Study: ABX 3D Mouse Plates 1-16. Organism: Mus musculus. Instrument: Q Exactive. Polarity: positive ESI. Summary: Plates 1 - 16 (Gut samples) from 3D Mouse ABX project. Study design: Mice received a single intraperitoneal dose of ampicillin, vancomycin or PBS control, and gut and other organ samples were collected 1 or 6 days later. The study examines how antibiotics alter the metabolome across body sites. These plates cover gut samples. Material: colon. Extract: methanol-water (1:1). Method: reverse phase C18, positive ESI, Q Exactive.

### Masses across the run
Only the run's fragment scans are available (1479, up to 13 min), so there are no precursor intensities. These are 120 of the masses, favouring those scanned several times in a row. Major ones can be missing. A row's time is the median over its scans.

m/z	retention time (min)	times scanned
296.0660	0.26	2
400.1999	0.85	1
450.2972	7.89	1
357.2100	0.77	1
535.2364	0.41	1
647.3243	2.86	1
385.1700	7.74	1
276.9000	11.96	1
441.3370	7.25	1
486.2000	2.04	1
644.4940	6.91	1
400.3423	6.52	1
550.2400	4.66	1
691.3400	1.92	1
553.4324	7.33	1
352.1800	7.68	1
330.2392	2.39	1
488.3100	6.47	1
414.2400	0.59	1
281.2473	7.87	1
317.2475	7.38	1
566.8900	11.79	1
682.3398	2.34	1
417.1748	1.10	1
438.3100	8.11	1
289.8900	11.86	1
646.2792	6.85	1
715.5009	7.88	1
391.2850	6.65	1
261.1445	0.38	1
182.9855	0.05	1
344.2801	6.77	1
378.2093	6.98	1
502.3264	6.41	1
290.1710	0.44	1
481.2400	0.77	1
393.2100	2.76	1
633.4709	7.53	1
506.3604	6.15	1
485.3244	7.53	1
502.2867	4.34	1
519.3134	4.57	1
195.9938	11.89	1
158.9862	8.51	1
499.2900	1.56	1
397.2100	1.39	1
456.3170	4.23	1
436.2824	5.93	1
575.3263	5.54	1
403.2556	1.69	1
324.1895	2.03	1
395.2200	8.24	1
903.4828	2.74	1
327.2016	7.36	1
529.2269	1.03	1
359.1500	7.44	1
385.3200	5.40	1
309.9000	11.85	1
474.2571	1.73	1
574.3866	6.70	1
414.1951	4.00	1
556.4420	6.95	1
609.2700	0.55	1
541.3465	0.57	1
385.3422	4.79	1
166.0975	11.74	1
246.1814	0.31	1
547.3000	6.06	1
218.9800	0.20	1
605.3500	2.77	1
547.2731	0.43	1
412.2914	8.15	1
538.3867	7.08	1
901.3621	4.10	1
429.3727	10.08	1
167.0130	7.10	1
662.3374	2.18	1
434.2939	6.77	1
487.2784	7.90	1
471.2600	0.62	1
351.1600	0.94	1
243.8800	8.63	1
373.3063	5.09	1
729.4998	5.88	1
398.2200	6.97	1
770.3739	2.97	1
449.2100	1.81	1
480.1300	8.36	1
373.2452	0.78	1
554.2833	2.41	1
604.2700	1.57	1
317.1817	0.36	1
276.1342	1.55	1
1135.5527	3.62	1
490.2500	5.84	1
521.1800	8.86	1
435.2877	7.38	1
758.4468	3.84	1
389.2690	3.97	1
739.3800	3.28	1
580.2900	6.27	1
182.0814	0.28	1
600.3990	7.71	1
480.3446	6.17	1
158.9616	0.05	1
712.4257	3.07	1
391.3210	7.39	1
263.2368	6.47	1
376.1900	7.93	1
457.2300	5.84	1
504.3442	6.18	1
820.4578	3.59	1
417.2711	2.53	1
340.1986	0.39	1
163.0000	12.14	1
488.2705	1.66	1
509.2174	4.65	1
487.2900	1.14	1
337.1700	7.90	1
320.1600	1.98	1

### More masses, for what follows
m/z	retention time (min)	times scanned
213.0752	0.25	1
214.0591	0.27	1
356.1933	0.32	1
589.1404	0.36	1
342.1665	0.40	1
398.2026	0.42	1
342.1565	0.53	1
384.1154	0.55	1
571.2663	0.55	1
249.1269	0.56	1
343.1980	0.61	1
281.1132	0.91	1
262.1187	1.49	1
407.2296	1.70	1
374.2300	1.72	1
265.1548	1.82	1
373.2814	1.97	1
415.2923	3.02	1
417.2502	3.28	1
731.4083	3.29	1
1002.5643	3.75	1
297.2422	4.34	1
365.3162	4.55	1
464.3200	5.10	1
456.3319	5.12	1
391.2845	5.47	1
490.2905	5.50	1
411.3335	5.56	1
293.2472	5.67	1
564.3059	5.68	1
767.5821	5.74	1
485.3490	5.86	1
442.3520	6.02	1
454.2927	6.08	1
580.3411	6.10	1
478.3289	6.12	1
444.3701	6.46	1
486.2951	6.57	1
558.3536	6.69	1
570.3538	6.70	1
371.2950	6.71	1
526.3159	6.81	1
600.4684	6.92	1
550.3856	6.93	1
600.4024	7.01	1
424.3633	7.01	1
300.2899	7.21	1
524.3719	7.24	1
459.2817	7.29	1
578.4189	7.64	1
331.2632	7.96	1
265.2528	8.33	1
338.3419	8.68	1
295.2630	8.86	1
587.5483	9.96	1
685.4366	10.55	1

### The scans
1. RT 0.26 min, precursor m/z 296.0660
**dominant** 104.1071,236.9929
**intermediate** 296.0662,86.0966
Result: [M+K]+ of C8H20NO6P, probably Glycero-3-phosphocholine, C[N+](C)(C)CCOP(=O)([O-])OCC(O)CO.
Possible structures for C8H20NO6P [M+K]+ (probability): Glycero-3-phosphocholine, C[N+](C)(C)CCOP(=O)([O-])OCC(O)CO (0.87); other (0.13)
Assigned peaks: 86.0966 = C5H12N+; 104.1071 = C5H14NO+ choline; 236.9929 = C5H11KO6P+ (piece *CCOP(=O)([O-])OCC(O)CO); 296.0662 = C8H20KNO6P+ precursor

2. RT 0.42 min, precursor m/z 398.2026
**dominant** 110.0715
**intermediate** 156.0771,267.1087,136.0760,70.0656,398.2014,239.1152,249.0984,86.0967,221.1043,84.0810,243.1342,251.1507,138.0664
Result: [M+H]+ of C17H27N5O6; a weak lead is CC(C)CC(NC(=O)C(CCC(=O)O)NC(=O)C(N)Cc1cnc[nH]1)C(=O)O or something close to it.
Assigned peaks: 70.0656 = C4H8N+; 84.0810 = C5H10N+; 86.0967 = C5H12N+; 110.0715 = C5H8N3+; 136.0760 = C8H10NO+; 138.0664 = C6H8N3O+; 156.0771 = C6H10N3O2+; 221.1043 = C10H13N4O2+; 243.1342 = C11H19N2O4+; 249.0984 = C11H13N4O3+; 251.1507 = C12H19N4O2+; 267.1087 = C11H15N4O4+; 398.2014 = C17H28N5O6+ precursor

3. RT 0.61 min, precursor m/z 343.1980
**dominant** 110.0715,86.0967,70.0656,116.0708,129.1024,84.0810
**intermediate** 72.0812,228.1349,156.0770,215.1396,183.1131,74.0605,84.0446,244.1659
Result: [M+H]+ of C15H26N4O5; a weak lead is Leu-Asn-Pro, CC(C)CC(N)C(=O)NC(CC(N)=O)C(=O)N1CCCC1C(=O)O or something close to it.
Possible structures for C15H26N4O5 [M+H]+ (probability): Leu-Asn-Pro, CC(C)CC(N)C(=O)NC(CC(N)=O)C(=O)N1CCCC1C(=O)O (0.38); Ile-Asn-Pro, CCC(C)C(N)C(=O)NC(CC(N)=O)C(=O)N1CCCC1C(=O)O (0.07); other (0.55)
Assigned peaks: 70.0656 = C4H8N+; 72.0812 = C4H10N+; 74.0605 = C3H8NO+; 84.0446 = C4H6NO+; 84.0810 = C5H10N+; 86.0967 = C5H12N+; 110.0715 = C5H8N3+; 116.0708 = C5H10NO2+; 129.1024 = C6H13N2O+; 156.0770 = C6H10N3O2+; 183.1131 = C9H15N2O2+; 215.1396 = C10H19N2O3+; 228.1349 = C10H18N3O3+; 244.1659 = C11H22N3O3+

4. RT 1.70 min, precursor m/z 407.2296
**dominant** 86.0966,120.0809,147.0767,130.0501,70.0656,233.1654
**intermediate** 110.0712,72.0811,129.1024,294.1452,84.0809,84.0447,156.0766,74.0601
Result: [M+H]+ of C20H30N4O5; a weak lead is Leu-Phe-Gln, CC(C)CC(N)C(=O)NC(Cc1ccccc1)C(=O)NC(CCC(N)=O)C(=O)O or something close to it.
Possible structures for C20H30N4O5 [M+H]+ (probability): Leu-Phe-Gln, CC(C)CC(N)C(=O)NC(Cc1ccccc1)C(=O)NC(CCC(N)=O)C(=O)O (0.21); Ile-Phe-Gln, CCC(C)C(N)C(=O)NC(Cc1ccccc1)C(=O)NC(CCC(N)=O)C(=O)O (0.18); other (0.61)
Assigned peaks: 70.0656 = C4H8N+; 72.0811 = C4H10N+; 74.0601 = C3H8NO+; 84.0447 = C4H6NO+; 84.0809 = C5H10N+; 86.0966 = C5H12N+; 110.0712 = C5H8N3+; 120.0809 = C8H10N+; 129.1024 = C6H13N2O+; 130.0501 = C5H8NO3+; 147.0767 = C5H11N2O3+; 156.0766 = C6H10N3O2+; 233.1654 = C14H21N2O+; 294.1452 = C14H20N3O4+

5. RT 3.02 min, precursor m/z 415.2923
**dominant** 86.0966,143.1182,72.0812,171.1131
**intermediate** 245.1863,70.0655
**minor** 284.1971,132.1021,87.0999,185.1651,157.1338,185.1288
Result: [M+H]+ of C20H38N4O5; a weak lead is CC(C)CC(NC(=O)C(CC(C)C)NC(=O)C(NC(=O)C(C)N)C(C)C)C(=O)O or something close to it.
Assigned peaks: 70.0655 = C4H8N+; 72.0812 = C4H10N+; 86.0966 = C5H12N+; 143.1182 = C7H15N2O+; 171.1131 = C8H15N2O2+; 245.1863 = C12H25N2O3+; 284.1971 = C14H26N3O3+

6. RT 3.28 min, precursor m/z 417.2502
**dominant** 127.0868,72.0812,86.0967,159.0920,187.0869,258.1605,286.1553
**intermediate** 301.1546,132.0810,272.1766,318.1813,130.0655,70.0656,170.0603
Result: [M+H]+ of C22H32N4O4; a weak lead is CC(C)CC(NC(=O)C(N)C(C)C)C(=O)NC(Cc1c[nH]c2ccccc12)C(=O)O or something close to it. Likely class: Polypeptides.
Possible structures for C22H32N4O4 [M+H]+ (probability): CC(C)CC(NC(=O)C(N)C(C)C)C(=O)NC(Cc1c[nH]c2ccccc12)C(=O)O (0.14); CCC(C)C(NC(=O)C(N)C(C)C)C(=O)NC(Cc1c[nH]c2ccccc12)C(=O)O (0.05); other (0.81)
Assigned peaks: 70.0656 = C4H8N+; 72.0812 = C4H10N+; 86.0967 = C5H12N+; 127.0868 = C6H11N2O+; 130.0655 = C9H8N+; 132.0810 = C9H10N+; 159.0920 = C10H11N2+; 170.0603 = C11H8NO+; 187.0869 = C11H11N2O+; 258.1605 = C15H20N3O+; 272.1766 = C16H22N3O+; 286.1553 = C16H20N3O2+; 301.1546 = C17H21N2O3+; 318.1813 = C17H24N3O3+

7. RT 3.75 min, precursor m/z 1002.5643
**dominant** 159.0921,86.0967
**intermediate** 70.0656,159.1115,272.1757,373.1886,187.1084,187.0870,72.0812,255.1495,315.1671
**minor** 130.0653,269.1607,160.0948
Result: [M+H]+ of C47H75N11O13; a weak lead is CCC(C)C(NC(=O)C(Cc1c[nH]c2ccccc12)NC(=O)C(C)NC(=O)C(CC(C)C)NC(=O)C(CC(C)C)NC(=O)C(N)CO)C(=O)NC(C(=O)NC(CCC(N)=O)C(=O)NC(C)C(=O)O)C(C)O or something close to it.
Assigned peaks: 70.0656 = C4H8N+; 72.0812 = C4H10N+; 86.0967 = C5H12N+; 130.0653 = C9H8N+; 159.0921 = C10H11N2+; 187.0870 = C11H11N2O+; 187.1084 = C8H15N2O3+; 255.1495 = C16H19N2O+; 272.1757 = C16H22N3O+

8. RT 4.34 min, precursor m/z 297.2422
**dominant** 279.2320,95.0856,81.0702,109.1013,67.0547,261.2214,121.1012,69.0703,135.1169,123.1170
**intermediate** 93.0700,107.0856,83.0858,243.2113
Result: Tentatively the lipid FA 18:1;O2 (C18H34O4, [M+H-H2O]+).
Assigned peaks: 67.0547 = C5H7+; 69.0703 = C5H9+; 81.0702 = C6H9+; 83.0858 = C6H11+; 93.0700 = C7H9+; 95.0856 = C7H11+; 107.0856 = C8H11+; 109.1013 = C8H13+; 121.1012 = C9H13+; 123.1170 = C9H15+; 135.1169 = C10H15+; 243.2113 = C18H27+; 261.2214 = C18H29O+; 279.2320 = C18H31O2+

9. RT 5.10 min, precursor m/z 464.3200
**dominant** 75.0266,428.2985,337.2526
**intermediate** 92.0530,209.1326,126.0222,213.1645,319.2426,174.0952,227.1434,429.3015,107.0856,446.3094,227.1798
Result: [M+H-H2O]+ of C27H47NO4S; best candidate, uncertain: CSCCNC(=O)CCC(C)C1CCC2C3C(O)CC4CC(O)CCC4(C)C3CC(O)C12C.
Possible structures for C27H47NO4S [M+H-H2O]+ (probability): CSCCNC(=O)CCC(C)C1CCC2C3C(O)CC4CC(O)CCC4(C)C3CC(O)C12C (0.57); CSCCNC(=O)CCC(C)C1CCC2C3C(O)C(O)C4CC(O)CCC4(C)C3CCC12C (0.09); other (0.34)
Assigned peaks: 75.0266 = C3H7S+; 92.0530 = C3H10NS+; 107.0856 = C8H11+; 126.0222 = C2H8NO3S+; 174.0952 = C8H16NOS+; 209.1326 = C16H17+; 213.1645 = C16H21+; 227.1434 = C16H19O+; 227.1798 = C17H23+; 319.2426 = C24H31+; 337.2526 = C24H33O+; 428.2985 = C27H42NOS+; 446.3094 = C27H44NO2S+

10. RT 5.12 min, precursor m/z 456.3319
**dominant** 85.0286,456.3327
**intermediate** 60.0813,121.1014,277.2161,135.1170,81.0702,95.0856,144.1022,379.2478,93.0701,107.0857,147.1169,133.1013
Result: Level 3: CAR 18:2;O2 | C25H45NO6 | [M+H]+.
Assigned peaks: 60.0813 = C3H10N+; 81.0702 = C6H9+; 85.0286 = C4H5O2+; 93.0701 = C7H9+; 95.0856 = C7H11+; 107.0857 = C8H11+; 121.1014 = C9H13+; 133.1013 = C10H13+; 135.1170 = C10H15+; 144.1022 = C7H14NO2+; 147.1169 = C11H15+; 277.2161 = C18H29O2+; 379.2478 = C22H35O5+; 456.3327 = C25H46NO6+ precursor

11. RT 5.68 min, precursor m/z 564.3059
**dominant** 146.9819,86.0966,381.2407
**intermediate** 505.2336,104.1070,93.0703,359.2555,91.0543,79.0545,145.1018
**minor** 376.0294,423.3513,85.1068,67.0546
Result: Likely the lipid LPC 20:5 (C28H48NO7P, [M+Na]+).
Assigned peaks: 79.0545 = C6H7+; 86.0966 = C5H12N+; 91.0543 = C7H7+; 93.0703 = C7H9+; 104.1070 = C5H14NO+; 145.1018 = C11H13+; 146.9819 = C2H5NaO4P+; 359.2555 = C21H36NaO3+; 505.2336 = C25H39NaO7P+

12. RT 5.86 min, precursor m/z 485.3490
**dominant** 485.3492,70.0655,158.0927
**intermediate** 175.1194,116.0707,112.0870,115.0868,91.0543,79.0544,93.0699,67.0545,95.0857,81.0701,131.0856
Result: Lipid FA 22:6 amide of arginine (C28H44N4O3, [M+H]+), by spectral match.
Assigned peaks: 67.0545 = C5H7+; 70.0655 = C4H8N+; 79.0544 = C6H7+; 81.0701 = C6H9+; 91.0543 = C7H7+; 93.0699 = C7H9+; 95.0857 = C7H11+; 112.0870 = C5H10N3+; 115.0868 = C5H11N2O+; 116.0707 = C5H10NO2+; 131.0856 = C10H11+; 158.0927 = C6H12N3O2+; 175.1194 = C6H15N4O2+; 485.3492 = C28H45N4O3+ precursor

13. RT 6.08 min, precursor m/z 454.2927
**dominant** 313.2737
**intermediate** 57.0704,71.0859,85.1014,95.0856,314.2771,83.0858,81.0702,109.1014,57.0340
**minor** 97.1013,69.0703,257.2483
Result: Fragments are those of a lysophosphatidylethanolamine. Mass fits LPE 16:0, C21H44NO7P, as [M+H]+.
Assigned peaks: 57.0340 = C3H5O+; 57.0704 = C4H9+; 69.0703 = C5H9+; 71.0859 = C5H11+; 81.0702 = C6H9+; 83.0858 = C6H11+; 85.1014 = C6H13+; 95.0856 = C7H11+; 97.1013 = C7H13+; 109.1014 = C8H13+; 313.2737 = C19H37O3+

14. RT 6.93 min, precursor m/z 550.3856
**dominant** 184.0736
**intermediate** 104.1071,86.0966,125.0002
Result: Fragments are those of a lysophosphatidylcholine. Mass fits LPC 20:1, C28H56NO7P, as [M+H]+. Double-bond position and branching are not determined.
Assigned peaks: 86.0966 = C5H12N+; 104.1071 = C5H14NO+; 125.0002 = C2H6O4P+; 184.0736 = C5H15NO4P+

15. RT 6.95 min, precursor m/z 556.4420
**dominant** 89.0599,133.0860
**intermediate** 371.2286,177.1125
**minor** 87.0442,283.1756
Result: [M+NH4]+ of C28H58O9; probably Octaethylene glycol monododecyl ether, CCCCCCCCCCCCOCCOCCOCCOCCOCCOCCOCCOCCO or a near isomer. Likely class: Organooxygen compounds.
Assigned peaks: 89.0599 = C4H9O2+; 133.0860 = C6H13O3+; 177.1125 = C8H17O4+; 371.2286 = C16H35O9+

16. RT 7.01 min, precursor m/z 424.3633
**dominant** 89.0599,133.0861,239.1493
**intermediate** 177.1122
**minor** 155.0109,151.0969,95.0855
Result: [M+NH4]+ of C22H46O6; probably Laureth-5, CCCCCCCCCCCCOCCOCCOCCOCCOCCO or a near isomer.
Possible structures for C22H46O6 [M+NH4]+ (probability): Laureth-5, CCCCCCCCCCCCOCCOCCOCCOCCOCCO (0.48); CCCCCCCCCCC(C)OCCOCCOCCOCCOCCO (0.17); CCCCCCCCCC(CC)OCCOCCOCCOCCOCCO (0.09); CCCCCCCC(CCCC)OCCOCCOCCOCCOCCO (0.04); other (0.22)
Assigned peaks: 239.1493 = C10H23O6+

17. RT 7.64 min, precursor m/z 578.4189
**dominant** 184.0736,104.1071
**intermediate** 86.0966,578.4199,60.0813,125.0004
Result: Level 3: LPC 22:1 | C30H60NO7P | [M+H]+.
Assigned peaks: 60.0813 = C3H10N+; 86.0966 = C5H12N+; 104.1071 = C5H14NO+; 125.0004 = C2H6O4P+; 184.0736 = C5H15NO4P+; 578.4199 = C30H61NO7P+ precursor

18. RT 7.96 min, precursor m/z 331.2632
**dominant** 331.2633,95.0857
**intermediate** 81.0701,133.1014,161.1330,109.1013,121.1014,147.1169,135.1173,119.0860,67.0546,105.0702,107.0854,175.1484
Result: Tentatively the lipid FA 22:4;O (C22H36O3, [M+H-H2O]+).
Assigned peaks: 67.0546 = C5H7+; 81.0701 = C6H9+; 95.0857 = C7H11+; 105.0702 = C8H9+; 107.0854 = C8H11+; 109.1013 = C8H13+; 119.0860 = C9H11+; 121.1014 = C9H13+; 133.1014 = C10H13+; 135.1173 = C10H15+; 147.1169 = C11H15+; 161.1330 = C12H17+; 175.1484 = C13H19+; 331.2633 = C22H35O2+ precursor

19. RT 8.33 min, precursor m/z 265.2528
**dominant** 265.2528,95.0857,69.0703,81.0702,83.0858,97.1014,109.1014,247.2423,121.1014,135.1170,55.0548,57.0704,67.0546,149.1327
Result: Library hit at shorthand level: FA 18:1 | C18H34O2 | [M+H-H2O]+.
Assigned peaks: 55.0548 = C4H7+; 57.0704 = C4H9+; 67.0546 = C5H7+; 69.0703 = C5H9+; 81.0702 = C6H9+; 83.0858 = C6H11+; 95.0857 = C7H11+; 97.1014 = C7H13+; 109.1014 = C8H13+; 121.1014 = C9H13+; 135.1170 = C10H15+; 149.1327 = C11H17+; 247.2423 = C18H31+; 265.2528 = C18H33O+ precursor

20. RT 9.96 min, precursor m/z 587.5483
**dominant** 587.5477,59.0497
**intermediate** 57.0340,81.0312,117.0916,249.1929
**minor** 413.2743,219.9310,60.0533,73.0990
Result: [M+Na]+ of C36H72N2O2; a weak lead is N-[2-(hexadecanoylamino)ethyl]octadecanamide, CCCCCCCCCCCCCCCCCC(=O)NCCNC(=O)CCCCCCCCCCCCCCC or something close to it. This ion alone may not settle the call.
Assigned peaks: 57.0340 = C3H5O+; 59.0497 = C3H7O+; 81.0312 = C3H6NaO+; 117.0916 = C6H13O2+; 587.5477 = C36H72N2NaO2+ precursor

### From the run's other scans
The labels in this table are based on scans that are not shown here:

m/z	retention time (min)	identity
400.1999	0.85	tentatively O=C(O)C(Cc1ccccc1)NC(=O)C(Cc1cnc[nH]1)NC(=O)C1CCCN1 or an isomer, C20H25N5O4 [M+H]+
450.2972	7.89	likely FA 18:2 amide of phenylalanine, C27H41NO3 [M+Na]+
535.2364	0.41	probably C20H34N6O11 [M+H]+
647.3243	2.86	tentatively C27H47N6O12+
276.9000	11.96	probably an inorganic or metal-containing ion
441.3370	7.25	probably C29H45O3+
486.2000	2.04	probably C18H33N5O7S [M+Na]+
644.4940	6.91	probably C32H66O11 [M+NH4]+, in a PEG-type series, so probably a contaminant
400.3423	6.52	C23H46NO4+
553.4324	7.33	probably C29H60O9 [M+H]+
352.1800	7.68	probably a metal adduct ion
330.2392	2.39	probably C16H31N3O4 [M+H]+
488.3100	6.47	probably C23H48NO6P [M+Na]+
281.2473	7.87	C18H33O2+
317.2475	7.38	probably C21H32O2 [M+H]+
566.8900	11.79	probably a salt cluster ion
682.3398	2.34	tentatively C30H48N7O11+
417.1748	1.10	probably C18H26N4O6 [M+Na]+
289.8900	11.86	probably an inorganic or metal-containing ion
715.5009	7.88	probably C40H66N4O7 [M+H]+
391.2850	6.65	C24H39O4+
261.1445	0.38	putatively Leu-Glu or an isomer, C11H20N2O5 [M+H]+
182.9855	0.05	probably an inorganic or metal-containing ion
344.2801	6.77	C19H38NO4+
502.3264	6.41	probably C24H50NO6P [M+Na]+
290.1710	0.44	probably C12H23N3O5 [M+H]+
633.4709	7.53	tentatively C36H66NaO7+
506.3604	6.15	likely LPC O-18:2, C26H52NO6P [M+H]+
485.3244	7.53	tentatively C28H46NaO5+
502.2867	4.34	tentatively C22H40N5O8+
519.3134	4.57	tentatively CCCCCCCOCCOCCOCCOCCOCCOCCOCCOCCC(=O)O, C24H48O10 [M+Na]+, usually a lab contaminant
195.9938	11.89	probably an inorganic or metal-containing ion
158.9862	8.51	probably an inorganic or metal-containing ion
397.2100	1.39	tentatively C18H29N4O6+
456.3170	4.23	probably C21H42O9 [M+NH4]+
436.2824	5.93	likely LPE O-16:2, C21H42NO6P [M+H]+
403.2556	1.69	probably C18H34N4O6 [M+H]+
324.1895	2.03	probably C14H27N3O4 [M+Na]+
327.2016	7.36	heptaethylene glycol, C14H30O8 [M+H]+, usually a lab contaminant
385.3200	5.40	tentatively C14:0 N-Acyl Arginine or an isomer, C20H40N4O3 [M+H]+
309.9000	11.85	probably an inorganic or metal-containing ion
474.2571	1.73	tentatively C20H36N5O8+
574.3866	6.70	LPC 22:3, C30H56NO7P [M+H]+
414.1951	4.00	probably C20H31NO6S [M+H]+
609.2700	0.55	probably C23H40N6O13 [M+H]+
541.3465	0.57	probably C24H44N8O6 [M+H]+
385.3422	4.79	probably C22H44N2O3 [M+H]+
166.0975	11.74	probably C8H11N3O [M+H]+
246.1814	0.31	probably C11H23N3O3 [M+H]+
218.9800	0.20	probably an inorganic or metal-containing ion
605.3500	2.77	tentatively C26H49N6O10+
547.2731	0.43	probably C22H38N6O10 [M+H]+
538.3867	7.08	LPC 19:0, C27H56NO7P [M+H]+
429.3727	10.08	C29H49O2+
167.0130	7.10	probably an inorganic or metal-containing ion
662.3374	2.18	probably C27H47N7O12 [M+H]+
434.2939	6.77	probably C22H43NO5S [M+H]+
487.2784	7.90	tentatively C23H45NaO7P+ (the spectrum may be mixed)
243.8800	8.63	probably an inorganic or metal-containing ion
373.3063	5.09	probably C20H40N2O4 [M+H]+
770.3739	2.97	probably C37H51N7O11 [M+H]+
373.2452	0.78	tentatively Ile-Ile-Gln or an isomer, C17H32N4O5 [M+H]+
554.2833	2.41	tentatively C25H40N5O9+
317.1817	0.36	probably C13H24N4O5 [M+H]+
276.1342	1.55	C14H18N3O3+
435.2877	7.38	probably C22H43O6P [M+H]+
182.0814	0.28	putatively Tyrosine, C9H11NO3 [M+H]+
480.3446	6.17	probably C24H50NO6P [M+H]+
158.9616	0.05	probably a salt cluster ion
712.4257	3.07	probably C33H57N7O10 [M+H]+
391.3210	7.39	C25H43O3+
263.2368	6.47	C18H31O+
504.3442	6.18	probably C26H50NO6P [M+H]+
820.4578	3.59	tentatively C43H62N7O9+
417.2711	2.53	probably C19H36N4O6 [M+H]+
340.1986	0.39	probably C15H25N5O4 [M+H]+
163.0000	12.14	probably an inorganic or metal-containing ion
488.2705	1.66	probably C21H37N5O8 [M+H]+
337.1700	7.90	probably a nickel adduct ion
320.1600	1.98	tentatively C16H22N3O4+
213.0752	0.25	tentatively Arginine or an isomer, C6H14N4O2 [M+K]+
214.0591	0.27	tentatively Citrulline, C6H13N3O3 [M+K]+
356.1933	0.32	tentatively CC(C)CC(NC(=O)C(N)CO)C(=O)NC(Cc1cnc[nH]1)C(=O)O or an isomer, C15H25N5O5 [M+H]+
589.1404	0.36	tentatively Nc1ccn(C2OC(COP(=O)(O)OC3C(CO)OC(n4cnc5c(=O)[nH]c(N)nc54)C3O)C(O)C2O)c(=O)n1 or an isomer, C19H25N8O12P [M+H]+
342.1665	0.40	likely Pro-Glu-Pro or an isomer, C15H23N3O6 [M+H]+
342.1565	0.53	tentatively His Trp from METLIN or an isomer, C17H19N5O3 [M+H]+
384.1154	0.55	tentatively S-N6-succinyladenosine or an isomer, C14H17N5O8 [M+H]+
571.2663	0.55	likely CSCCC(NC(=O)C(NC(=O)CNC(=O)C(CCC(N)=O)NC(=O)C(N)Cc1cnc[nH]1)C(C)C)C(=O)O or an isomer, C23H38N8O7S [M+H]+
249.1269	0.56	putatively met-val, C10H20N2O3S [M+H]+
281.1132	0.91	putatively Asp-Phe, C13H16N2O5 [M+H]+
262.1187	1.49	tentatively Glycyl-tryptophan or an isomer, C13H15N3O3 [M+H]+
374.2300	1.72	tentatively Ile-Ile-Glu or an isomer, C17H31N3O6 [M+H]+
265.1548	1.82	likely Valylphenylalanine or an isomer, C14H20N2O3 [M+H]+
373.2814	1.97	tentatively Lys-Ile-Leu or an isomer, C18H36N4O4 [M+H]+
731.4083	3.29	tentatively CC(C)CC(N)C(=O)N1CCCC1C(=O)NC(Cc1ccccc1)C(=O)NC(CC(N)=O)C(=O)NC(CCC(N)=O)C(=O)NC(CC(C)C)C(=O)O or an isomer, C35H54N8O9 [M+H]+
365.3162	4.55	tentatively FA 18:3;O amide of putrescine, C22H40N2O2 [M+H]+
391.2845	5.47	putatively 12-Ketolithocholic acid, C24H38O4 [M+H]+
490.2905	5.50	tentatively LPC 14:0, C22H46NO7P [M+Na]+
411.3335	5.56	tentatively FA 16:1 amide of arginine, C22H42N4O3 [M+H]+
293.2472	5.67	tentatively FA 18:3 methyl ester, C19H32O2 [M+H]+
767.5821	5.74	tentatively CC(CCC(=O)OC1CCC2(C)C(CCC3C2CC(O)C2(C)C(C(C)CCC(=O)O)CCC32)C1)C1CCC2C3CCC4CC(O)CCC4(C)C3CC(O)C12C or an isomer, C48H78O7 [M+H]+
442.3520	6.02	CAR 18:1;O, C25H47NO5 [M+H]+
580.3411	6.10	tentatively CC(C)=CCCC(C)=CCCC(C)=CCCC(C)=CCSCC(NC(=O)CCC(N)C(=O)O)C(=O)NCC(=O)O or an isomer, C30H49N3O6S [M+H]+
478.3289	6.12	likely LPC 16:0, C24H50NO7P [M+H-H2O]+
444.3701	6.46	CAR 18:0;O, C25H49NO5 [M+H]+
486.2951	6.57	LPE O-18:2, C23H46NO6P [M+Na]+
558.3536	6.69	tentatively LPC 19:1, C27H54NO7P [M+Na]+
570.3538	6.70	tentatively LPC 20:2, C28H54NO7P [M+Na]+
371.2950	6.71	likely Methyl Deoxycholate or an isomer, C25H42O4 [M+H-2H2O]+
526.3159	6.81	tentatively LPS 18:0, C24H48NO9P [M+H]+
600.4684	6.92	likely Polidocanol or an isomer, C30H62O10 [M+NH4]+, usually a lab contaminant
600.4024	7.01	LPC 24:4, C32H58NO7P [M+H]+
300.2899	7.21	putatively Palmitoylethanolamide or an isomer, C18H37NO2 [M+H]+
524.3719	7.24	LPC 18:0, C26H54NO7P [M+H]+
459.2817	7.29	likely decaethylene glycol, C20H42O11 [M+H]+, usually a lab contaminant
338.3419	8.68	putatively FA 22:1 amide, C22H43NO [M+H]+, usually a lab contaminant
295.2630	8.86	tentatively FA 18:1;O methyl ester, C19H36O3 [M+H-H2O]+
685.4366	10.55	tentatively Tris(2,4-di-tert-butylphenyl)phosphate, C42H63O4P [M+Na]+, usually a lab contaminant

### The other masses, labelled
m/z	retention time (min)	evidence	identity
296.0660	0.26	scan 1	likely Glycero-3-phosphocholine, C8H20NO6P [M+K]+
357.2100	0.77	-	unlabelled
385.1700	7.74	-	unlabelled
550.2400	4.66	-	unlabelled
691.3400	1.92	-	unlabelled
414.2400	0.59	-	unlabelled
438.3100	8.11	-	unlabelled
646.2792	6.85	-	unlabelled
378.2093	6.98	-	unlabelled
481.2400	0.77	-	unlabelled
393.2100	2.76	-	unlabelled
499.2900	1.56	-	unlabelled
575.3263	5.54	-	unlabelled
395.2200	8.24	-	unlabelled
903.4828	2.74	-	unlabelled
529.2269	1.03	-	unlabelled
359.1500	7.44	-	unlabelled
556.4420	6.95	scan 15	likely Octaethylene glycol monododecyl ether or an isomer, C28H58O9 [M+NH4]+, usually a lab contaminant
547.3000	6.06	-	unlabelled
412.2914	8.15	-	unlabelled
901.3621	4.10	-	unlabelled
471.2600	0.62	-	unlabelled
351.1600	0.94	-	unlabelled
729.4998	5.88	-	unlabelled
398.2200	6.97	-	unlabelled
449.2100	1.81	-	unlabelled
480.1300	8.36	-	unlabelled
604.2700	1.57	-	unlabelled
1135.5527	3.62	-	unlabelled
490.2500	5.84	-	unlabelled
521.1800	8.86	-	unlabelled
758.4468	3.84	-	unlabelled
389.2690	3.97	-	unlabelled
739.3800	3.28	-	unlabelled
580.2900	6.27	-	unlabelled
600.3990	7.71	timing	probably [M+Na]+ of the molecule that gives 578.4189 (LPC 22:1)
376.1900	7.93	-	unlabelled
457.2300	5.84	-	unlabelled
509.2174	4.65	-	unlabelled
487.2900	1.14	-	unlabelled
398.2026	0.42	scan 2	tentatively CC(C)CC(NC(=O)C(CCC(=O)O)NC(=O)C(N)Cc1cnc[nH]1)C(=O)O or an isomer, C17H27N5O6 [M+H]+
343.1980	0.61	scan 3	tentatively Leu-Asn-Pro or an isomer, C15H26N4O5 [M+H]+
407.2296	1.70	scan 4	tentatively Leu-Phe-Gln or an isomer, C20H30N4O5 [M+H]+
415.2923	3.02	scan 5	tentatively CC(C)CC(NC(=O)C(CC(C)C)NC(=O)C(NC(=O)C(C)N)C(C)C)C(=O)O or an isomer, C20H38N4O5 [M+H]+
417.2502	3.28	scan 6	tentatively CC(C)CC(NC(=O)C(N)C(C)C)C(=O)NC(Cc1c[nH]c2ccccc12)C(=O)O or an isomer, C22H32N4O4 [M+H]+
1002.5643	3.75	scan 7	tentatively CCC(C)C(NC(=O)C(Cc1c[nH]c2ccccc12)NC(=O)C(C)NC(=O)C(CC(C)C)NC(=O)C(CC(C)C)NC(=O)C(N)CO)C(=O)NC(C(=O)NC(CCC(N)=O)C(=O)NC(C)C(=O)O)C(C)O or an isomer, C47H75N11O13 [M+H]+
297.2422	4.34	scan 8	tentatively FA 18:1;O2, C18H34O4 [M+H-H2O]+
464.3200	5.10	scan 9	tentatively CSCCNC(=O)CCC(C)C1CCC2C3C(O)CC4CC(O)CCC4(C)C3CC(O)C12C, C27H47NO4S [M+H-H2O]+
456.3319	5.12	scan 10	CAR 18:2;O2, C25H45NO6 [M+H]+
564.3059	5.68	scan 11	likely LPC 20:5, C28H48NO7P [M+Na]+
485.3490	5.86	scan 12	putatively FA 22:6 amide of arginine, C28H44N4O3 [M+H]+
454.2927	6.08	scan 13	LPE 16:0, C21H44NO7P [M+H]+
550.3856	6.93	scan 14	LPC 20:1, C28H56NO7P [M+H]+
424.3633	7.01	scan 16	likely Laureth-5 or an isomer, C22H46O6 [M+NH4]+, usually a lab contaminant
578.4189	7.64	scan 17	LPC 22:1, C30H60NO7P [M+H]+
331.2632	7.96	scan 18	tentatively FA 22:4;O, C22H36O3 [M+H-H2O]+
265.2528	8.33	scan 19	putatively FA 18:1, C18H34O2 [M+H-H2O]+
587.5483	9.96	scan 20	tentatively N-[2-(hexadecanoylamino)ethyl]octadecanamide or an isomer, C36H72N2O2 [M+Na]+, usually a lab contaminant

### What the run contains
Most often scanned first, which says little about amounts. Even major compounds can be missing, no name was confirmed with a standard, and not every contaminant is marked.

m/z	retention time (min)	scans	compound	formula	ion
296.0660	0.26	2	likely Glycero-3-phosphocholine	C8H20NO6P	[M+K]+
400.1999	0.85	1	tentatively O=C(O)C(Cc1ccccc1)NC(=O)C(Cc1cnc[nH]1)NC(=O)C1CCCN1 or an isomer	C20H25N5O4	[M+H]+
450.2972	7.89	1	likely FA 18:2 amide of phenylalanine	C27H41NO3	[M+Na]+
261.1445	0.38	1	putatively Leu-Glu or an isomer	C11H20N2O5	[M+H]+
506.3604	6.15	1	likely LPC O-18:2	C26H52NO6P	[M+H]+
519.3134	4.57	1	tentatively CCCCCCCOCCOCCOCCOCCOCCOCCOCCOCCC(=O)O, usually a lab contaminant	C24H48O10	[M+Na]+
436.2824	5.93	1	likely LPE O-16:2	C21H42NO6P	[M+H]+
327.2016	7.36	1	heptaethylene glycol, usually a lab contaminant	C14H30O8	[M+H]+
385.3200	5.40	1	tentatively C14:0 N-Acyl Arginine or an isomer	C20H40N4O3	[M+H]+
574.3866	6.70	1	LPC 22:3	C30H56NO7P	[M+H]+
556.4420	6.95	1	likely Octaethylene glycol monododecyl ether or an isomer, usually a lab contaminant	C28H58O9	[M+NH4]+
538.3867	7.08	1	LPC 19:0	C27H56NO7P	[M+H]+
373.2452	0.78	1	tentatively Ile-Ile-Gln or an isomer	C17H32N4O5	[M+H]+
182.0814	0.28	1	putatively Tyrosine	C9H11NO3	[M+H]+
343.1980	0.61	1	tentatively Leu-Asn-Pro or an isomer	C15H26N4O5	[M+H]+
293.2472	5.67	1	tentatively FA 18:3 methyl ester	C19H32O2	[M+H]+
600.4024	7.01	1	LPC 24:4	C32H58NO7P	[M+H]+
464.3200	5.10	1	tentatively CSCCNC(=O)CCC(C)C1CCC2C3C(O)CC4CC(O)CCC4(C)C3CC(O)C12C	C27H47NO4S	[M+H-H2O]+
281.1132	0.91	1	putatively Asp-Phe	C13H16N2O5	[M+H]+
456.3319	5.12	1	CAR 18:2;O2	C25H45NO6	[M+H]+
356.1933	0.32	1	tentatively CC(C)CC(NC(=O)C(N)CO)C(=O)NC(Cc1cnc[nH]1)C(=O)O or an isomer	C15H25N5O5	[M+H]+
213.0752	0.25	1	tentatively Arginine or an isomer	C6H14N4O2	[M+K]+
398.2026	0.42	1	tentatively CC(C)CC(NC(=O)C(CCC(=O)O)NC(=O)C(N)Cc1cnc[nH]1)C(=O)O or an isomer	C17H27N5O6	[M+H]+
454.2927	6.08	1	LPE 16:0	C21H44NO7P	[M+H]+
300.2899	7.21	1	putatively Palmitoylethanolamide or an isomer	C18H37NO2	[M+H]+
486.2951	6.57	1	LPE O-18:2	C23H46NO6P	[M+Na]+
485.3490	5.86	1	putatively FA 22:6 amide of arginine	C28H44N4O3	[M+H]+
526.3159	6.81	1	tentatively LPS 18:0	C24H48NO9P	[M+H]+
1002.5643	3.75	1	tentatively CCC(C)C(NC(=O)C(Cc1c[nH]c2ccccc12)NC(=O)C(C)NC(=O)C(CC(C)C)NC(=O)C(CC(C)C)NC(=O)C(N)CO)C(=O)NC(C(=O)NC(CCC(N)=O)C(=O)NC(C)C(=O)O)C(C)O or an isomer	C47H75N11O13	[M+H]+
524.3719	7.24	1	LPC 18:0	C26H54NO7P	[M+H]+
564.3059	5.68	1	likely LPC 20:5	C28H48NO7P	[M+Na]+
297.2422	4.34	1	tentatively FA 18:1;O2	C18H34O4	[M+H-H2O]+
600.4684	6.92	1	likely Polidocanol or an isomer, usually a lab contaminant	C30H62O10	[M+NH4]+
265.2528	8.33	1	putatively FA 18:1	C18H34O2	[M+H-H2O]+
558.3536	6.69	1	tentatively LPC 19:1	C27H54NO7P	[M+Na]+
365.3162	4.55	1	tentatively FA 18:3;O amide of putrescine	C22H40N2O2	[M+H]+
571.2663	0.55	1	likely CSCCC(NC(=O)C(NC(=O)CNC(=O)C(CCC(N)=O)NC(=O)C(N)Cc1cnc[nH]1)C(C)C)C(=O)O or an isomer	C23H38N8O7S	[M+H]+
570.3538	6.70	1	tentatively LPC 20:2	C28H54NO7P	[M+Na]+
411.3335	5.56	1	tentatively FA 16:1 amide of arginine	C22H42N4O3	[M+H]+
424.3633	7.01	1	likely Laureth-5 or an isomer, usually a lab contaminant	C22H46O6	[M+NH4]+
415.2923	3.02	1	tentatively CC(C)CC(NC(=O)C(CC(C)C)NC(=O)C(NC(=O)C(C)N)C(C)C)C(=O)O or an isomer	C20H38N4O5	[M+H]+
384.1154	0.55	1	tentatively S-N6-succinyladenosine or an isomer	C14H17N5O8	[M+H]+
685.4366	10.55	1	tentatively Tris(2,4-di-tert-butylphenyl)phosphate, usually a lab contaminant	C42H63O4P	[M+Na]+
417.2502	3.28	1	tentatively CC(C)CC(NC(=O)C(N)C(C)C)C(=O)NC(Cc1c[nH]c2ccccc12)C(=O)O or an isomer	C22H32N4O4	[M+H]+
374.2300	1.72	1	tentatively Ile-Ile-Glu or an isomer	C17H31N3O6	[M+H]+
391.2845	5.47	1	putatively 12-Ketolithocholic acid	C24H38O4	[M+H]+
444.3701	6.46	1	CAR 18:0;O	C25H49NO5	[M+H]+
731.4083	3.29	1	tentatively CC(C)CC(N)C(=O)N1CCCC1C(=O)NC(Cc1ccccc1)C(=O)NC(CC(N)=O)C(=O)NC(CCC(N)=O)C(=O)NC(CC(C)C)C(=O)O or an isomer	C35H54N8O9	[M+H]+
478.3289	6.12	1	likely LPC 16:0	C24H50NO7P	[M+H-H2O]+
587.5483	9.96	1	tentatively N-[2-(hexadecanoylamino)ethyl]octadecanamide or an isomer, usually a lab contaminant	C36H72N2O2	[M+Na]+
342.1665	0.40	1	likely Pro-Glu-Pro or an isomer	C15H23N3O6	[M+H]+
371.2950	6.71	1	likely Methyl Deoxycholate or an isomer	C25H42O4	[M+H-2H2O]+
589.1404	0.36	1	tentatively Nc1ccn(C2OC(COP(=O)(O)OC3C(CO)OC(n4cnc5c(=O)[nH]c(N)nc54)C3O)C(O)C2O)c(=O)n1 or an isomer	C19H25N8O12P	[M+H]+
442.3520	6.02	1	CAR 18:1;O	C25H47NO5	[M+H]+
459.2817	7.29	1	likely decaethylene glycol, usually a lab contaminant	C20H42O11	[M+H]+
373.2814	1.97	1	tentatively Lys-Ile-Leu or an isomer	C18H36N4O4	[M+H]+
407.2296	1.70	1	tentatively Leu-Phe-Gln or an isomer	C20H30N4O5	[M+H]+
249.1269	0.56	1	putatively met-val	C10H20N2O3S	[M+H]+
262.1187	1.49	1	tentatively Glycyl-tryptophan or an isomer	C13H15N3O3	[M+H]+
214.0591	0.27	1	tentatively Citrulline	C6H13N3O3	[M+K]+
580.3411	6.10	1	tentatively CC(C)=CCCC(C)=CCCC(C)=CCCC(C)=CCSCC(NC(=O)CCC(N)C(=O)O)C(=O)NCC(=O)O or an isomer	C30H49N3O6S	[M+H]+
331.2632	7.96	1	tentatively FA 22:4;O	C22H36O3	[M+H-H2O]+
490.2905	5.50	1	tentatively LPC 14:0	C22H46NO7P	[M+Na]+
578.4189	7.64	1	LPC 22:1	C30H60NO7P	[M+H]+
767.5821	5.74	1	tentatively CC(CCC(=O)OC1CCC2(C)C(CCC3C2CC(O)C2(C)C(C(C)CCC(=O)O)CCC32)C1)C1CCC2C3CCC4CC(O)CCC4(C)C3CC(O)C12C or an isomer	C48H78O7	[M+H]+
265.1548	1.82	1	likely Valylphenylalanine or an isomer	C14H20N2O3	[M+H]+
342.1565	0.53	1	tentatively His Trp from METLIN or an isomer	C17H19N5O3	[M+H]+
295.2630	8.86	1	tentatively FA 18:1;O methyl ester	C19H36O3	[M+H-H2O]+
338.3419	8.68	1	putatively FA 22:1 amide, usually a lab contaminant	C22H43NO	[M+H]+
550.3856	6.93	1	LPC 20:1	C28H56NO7P	[M+H]+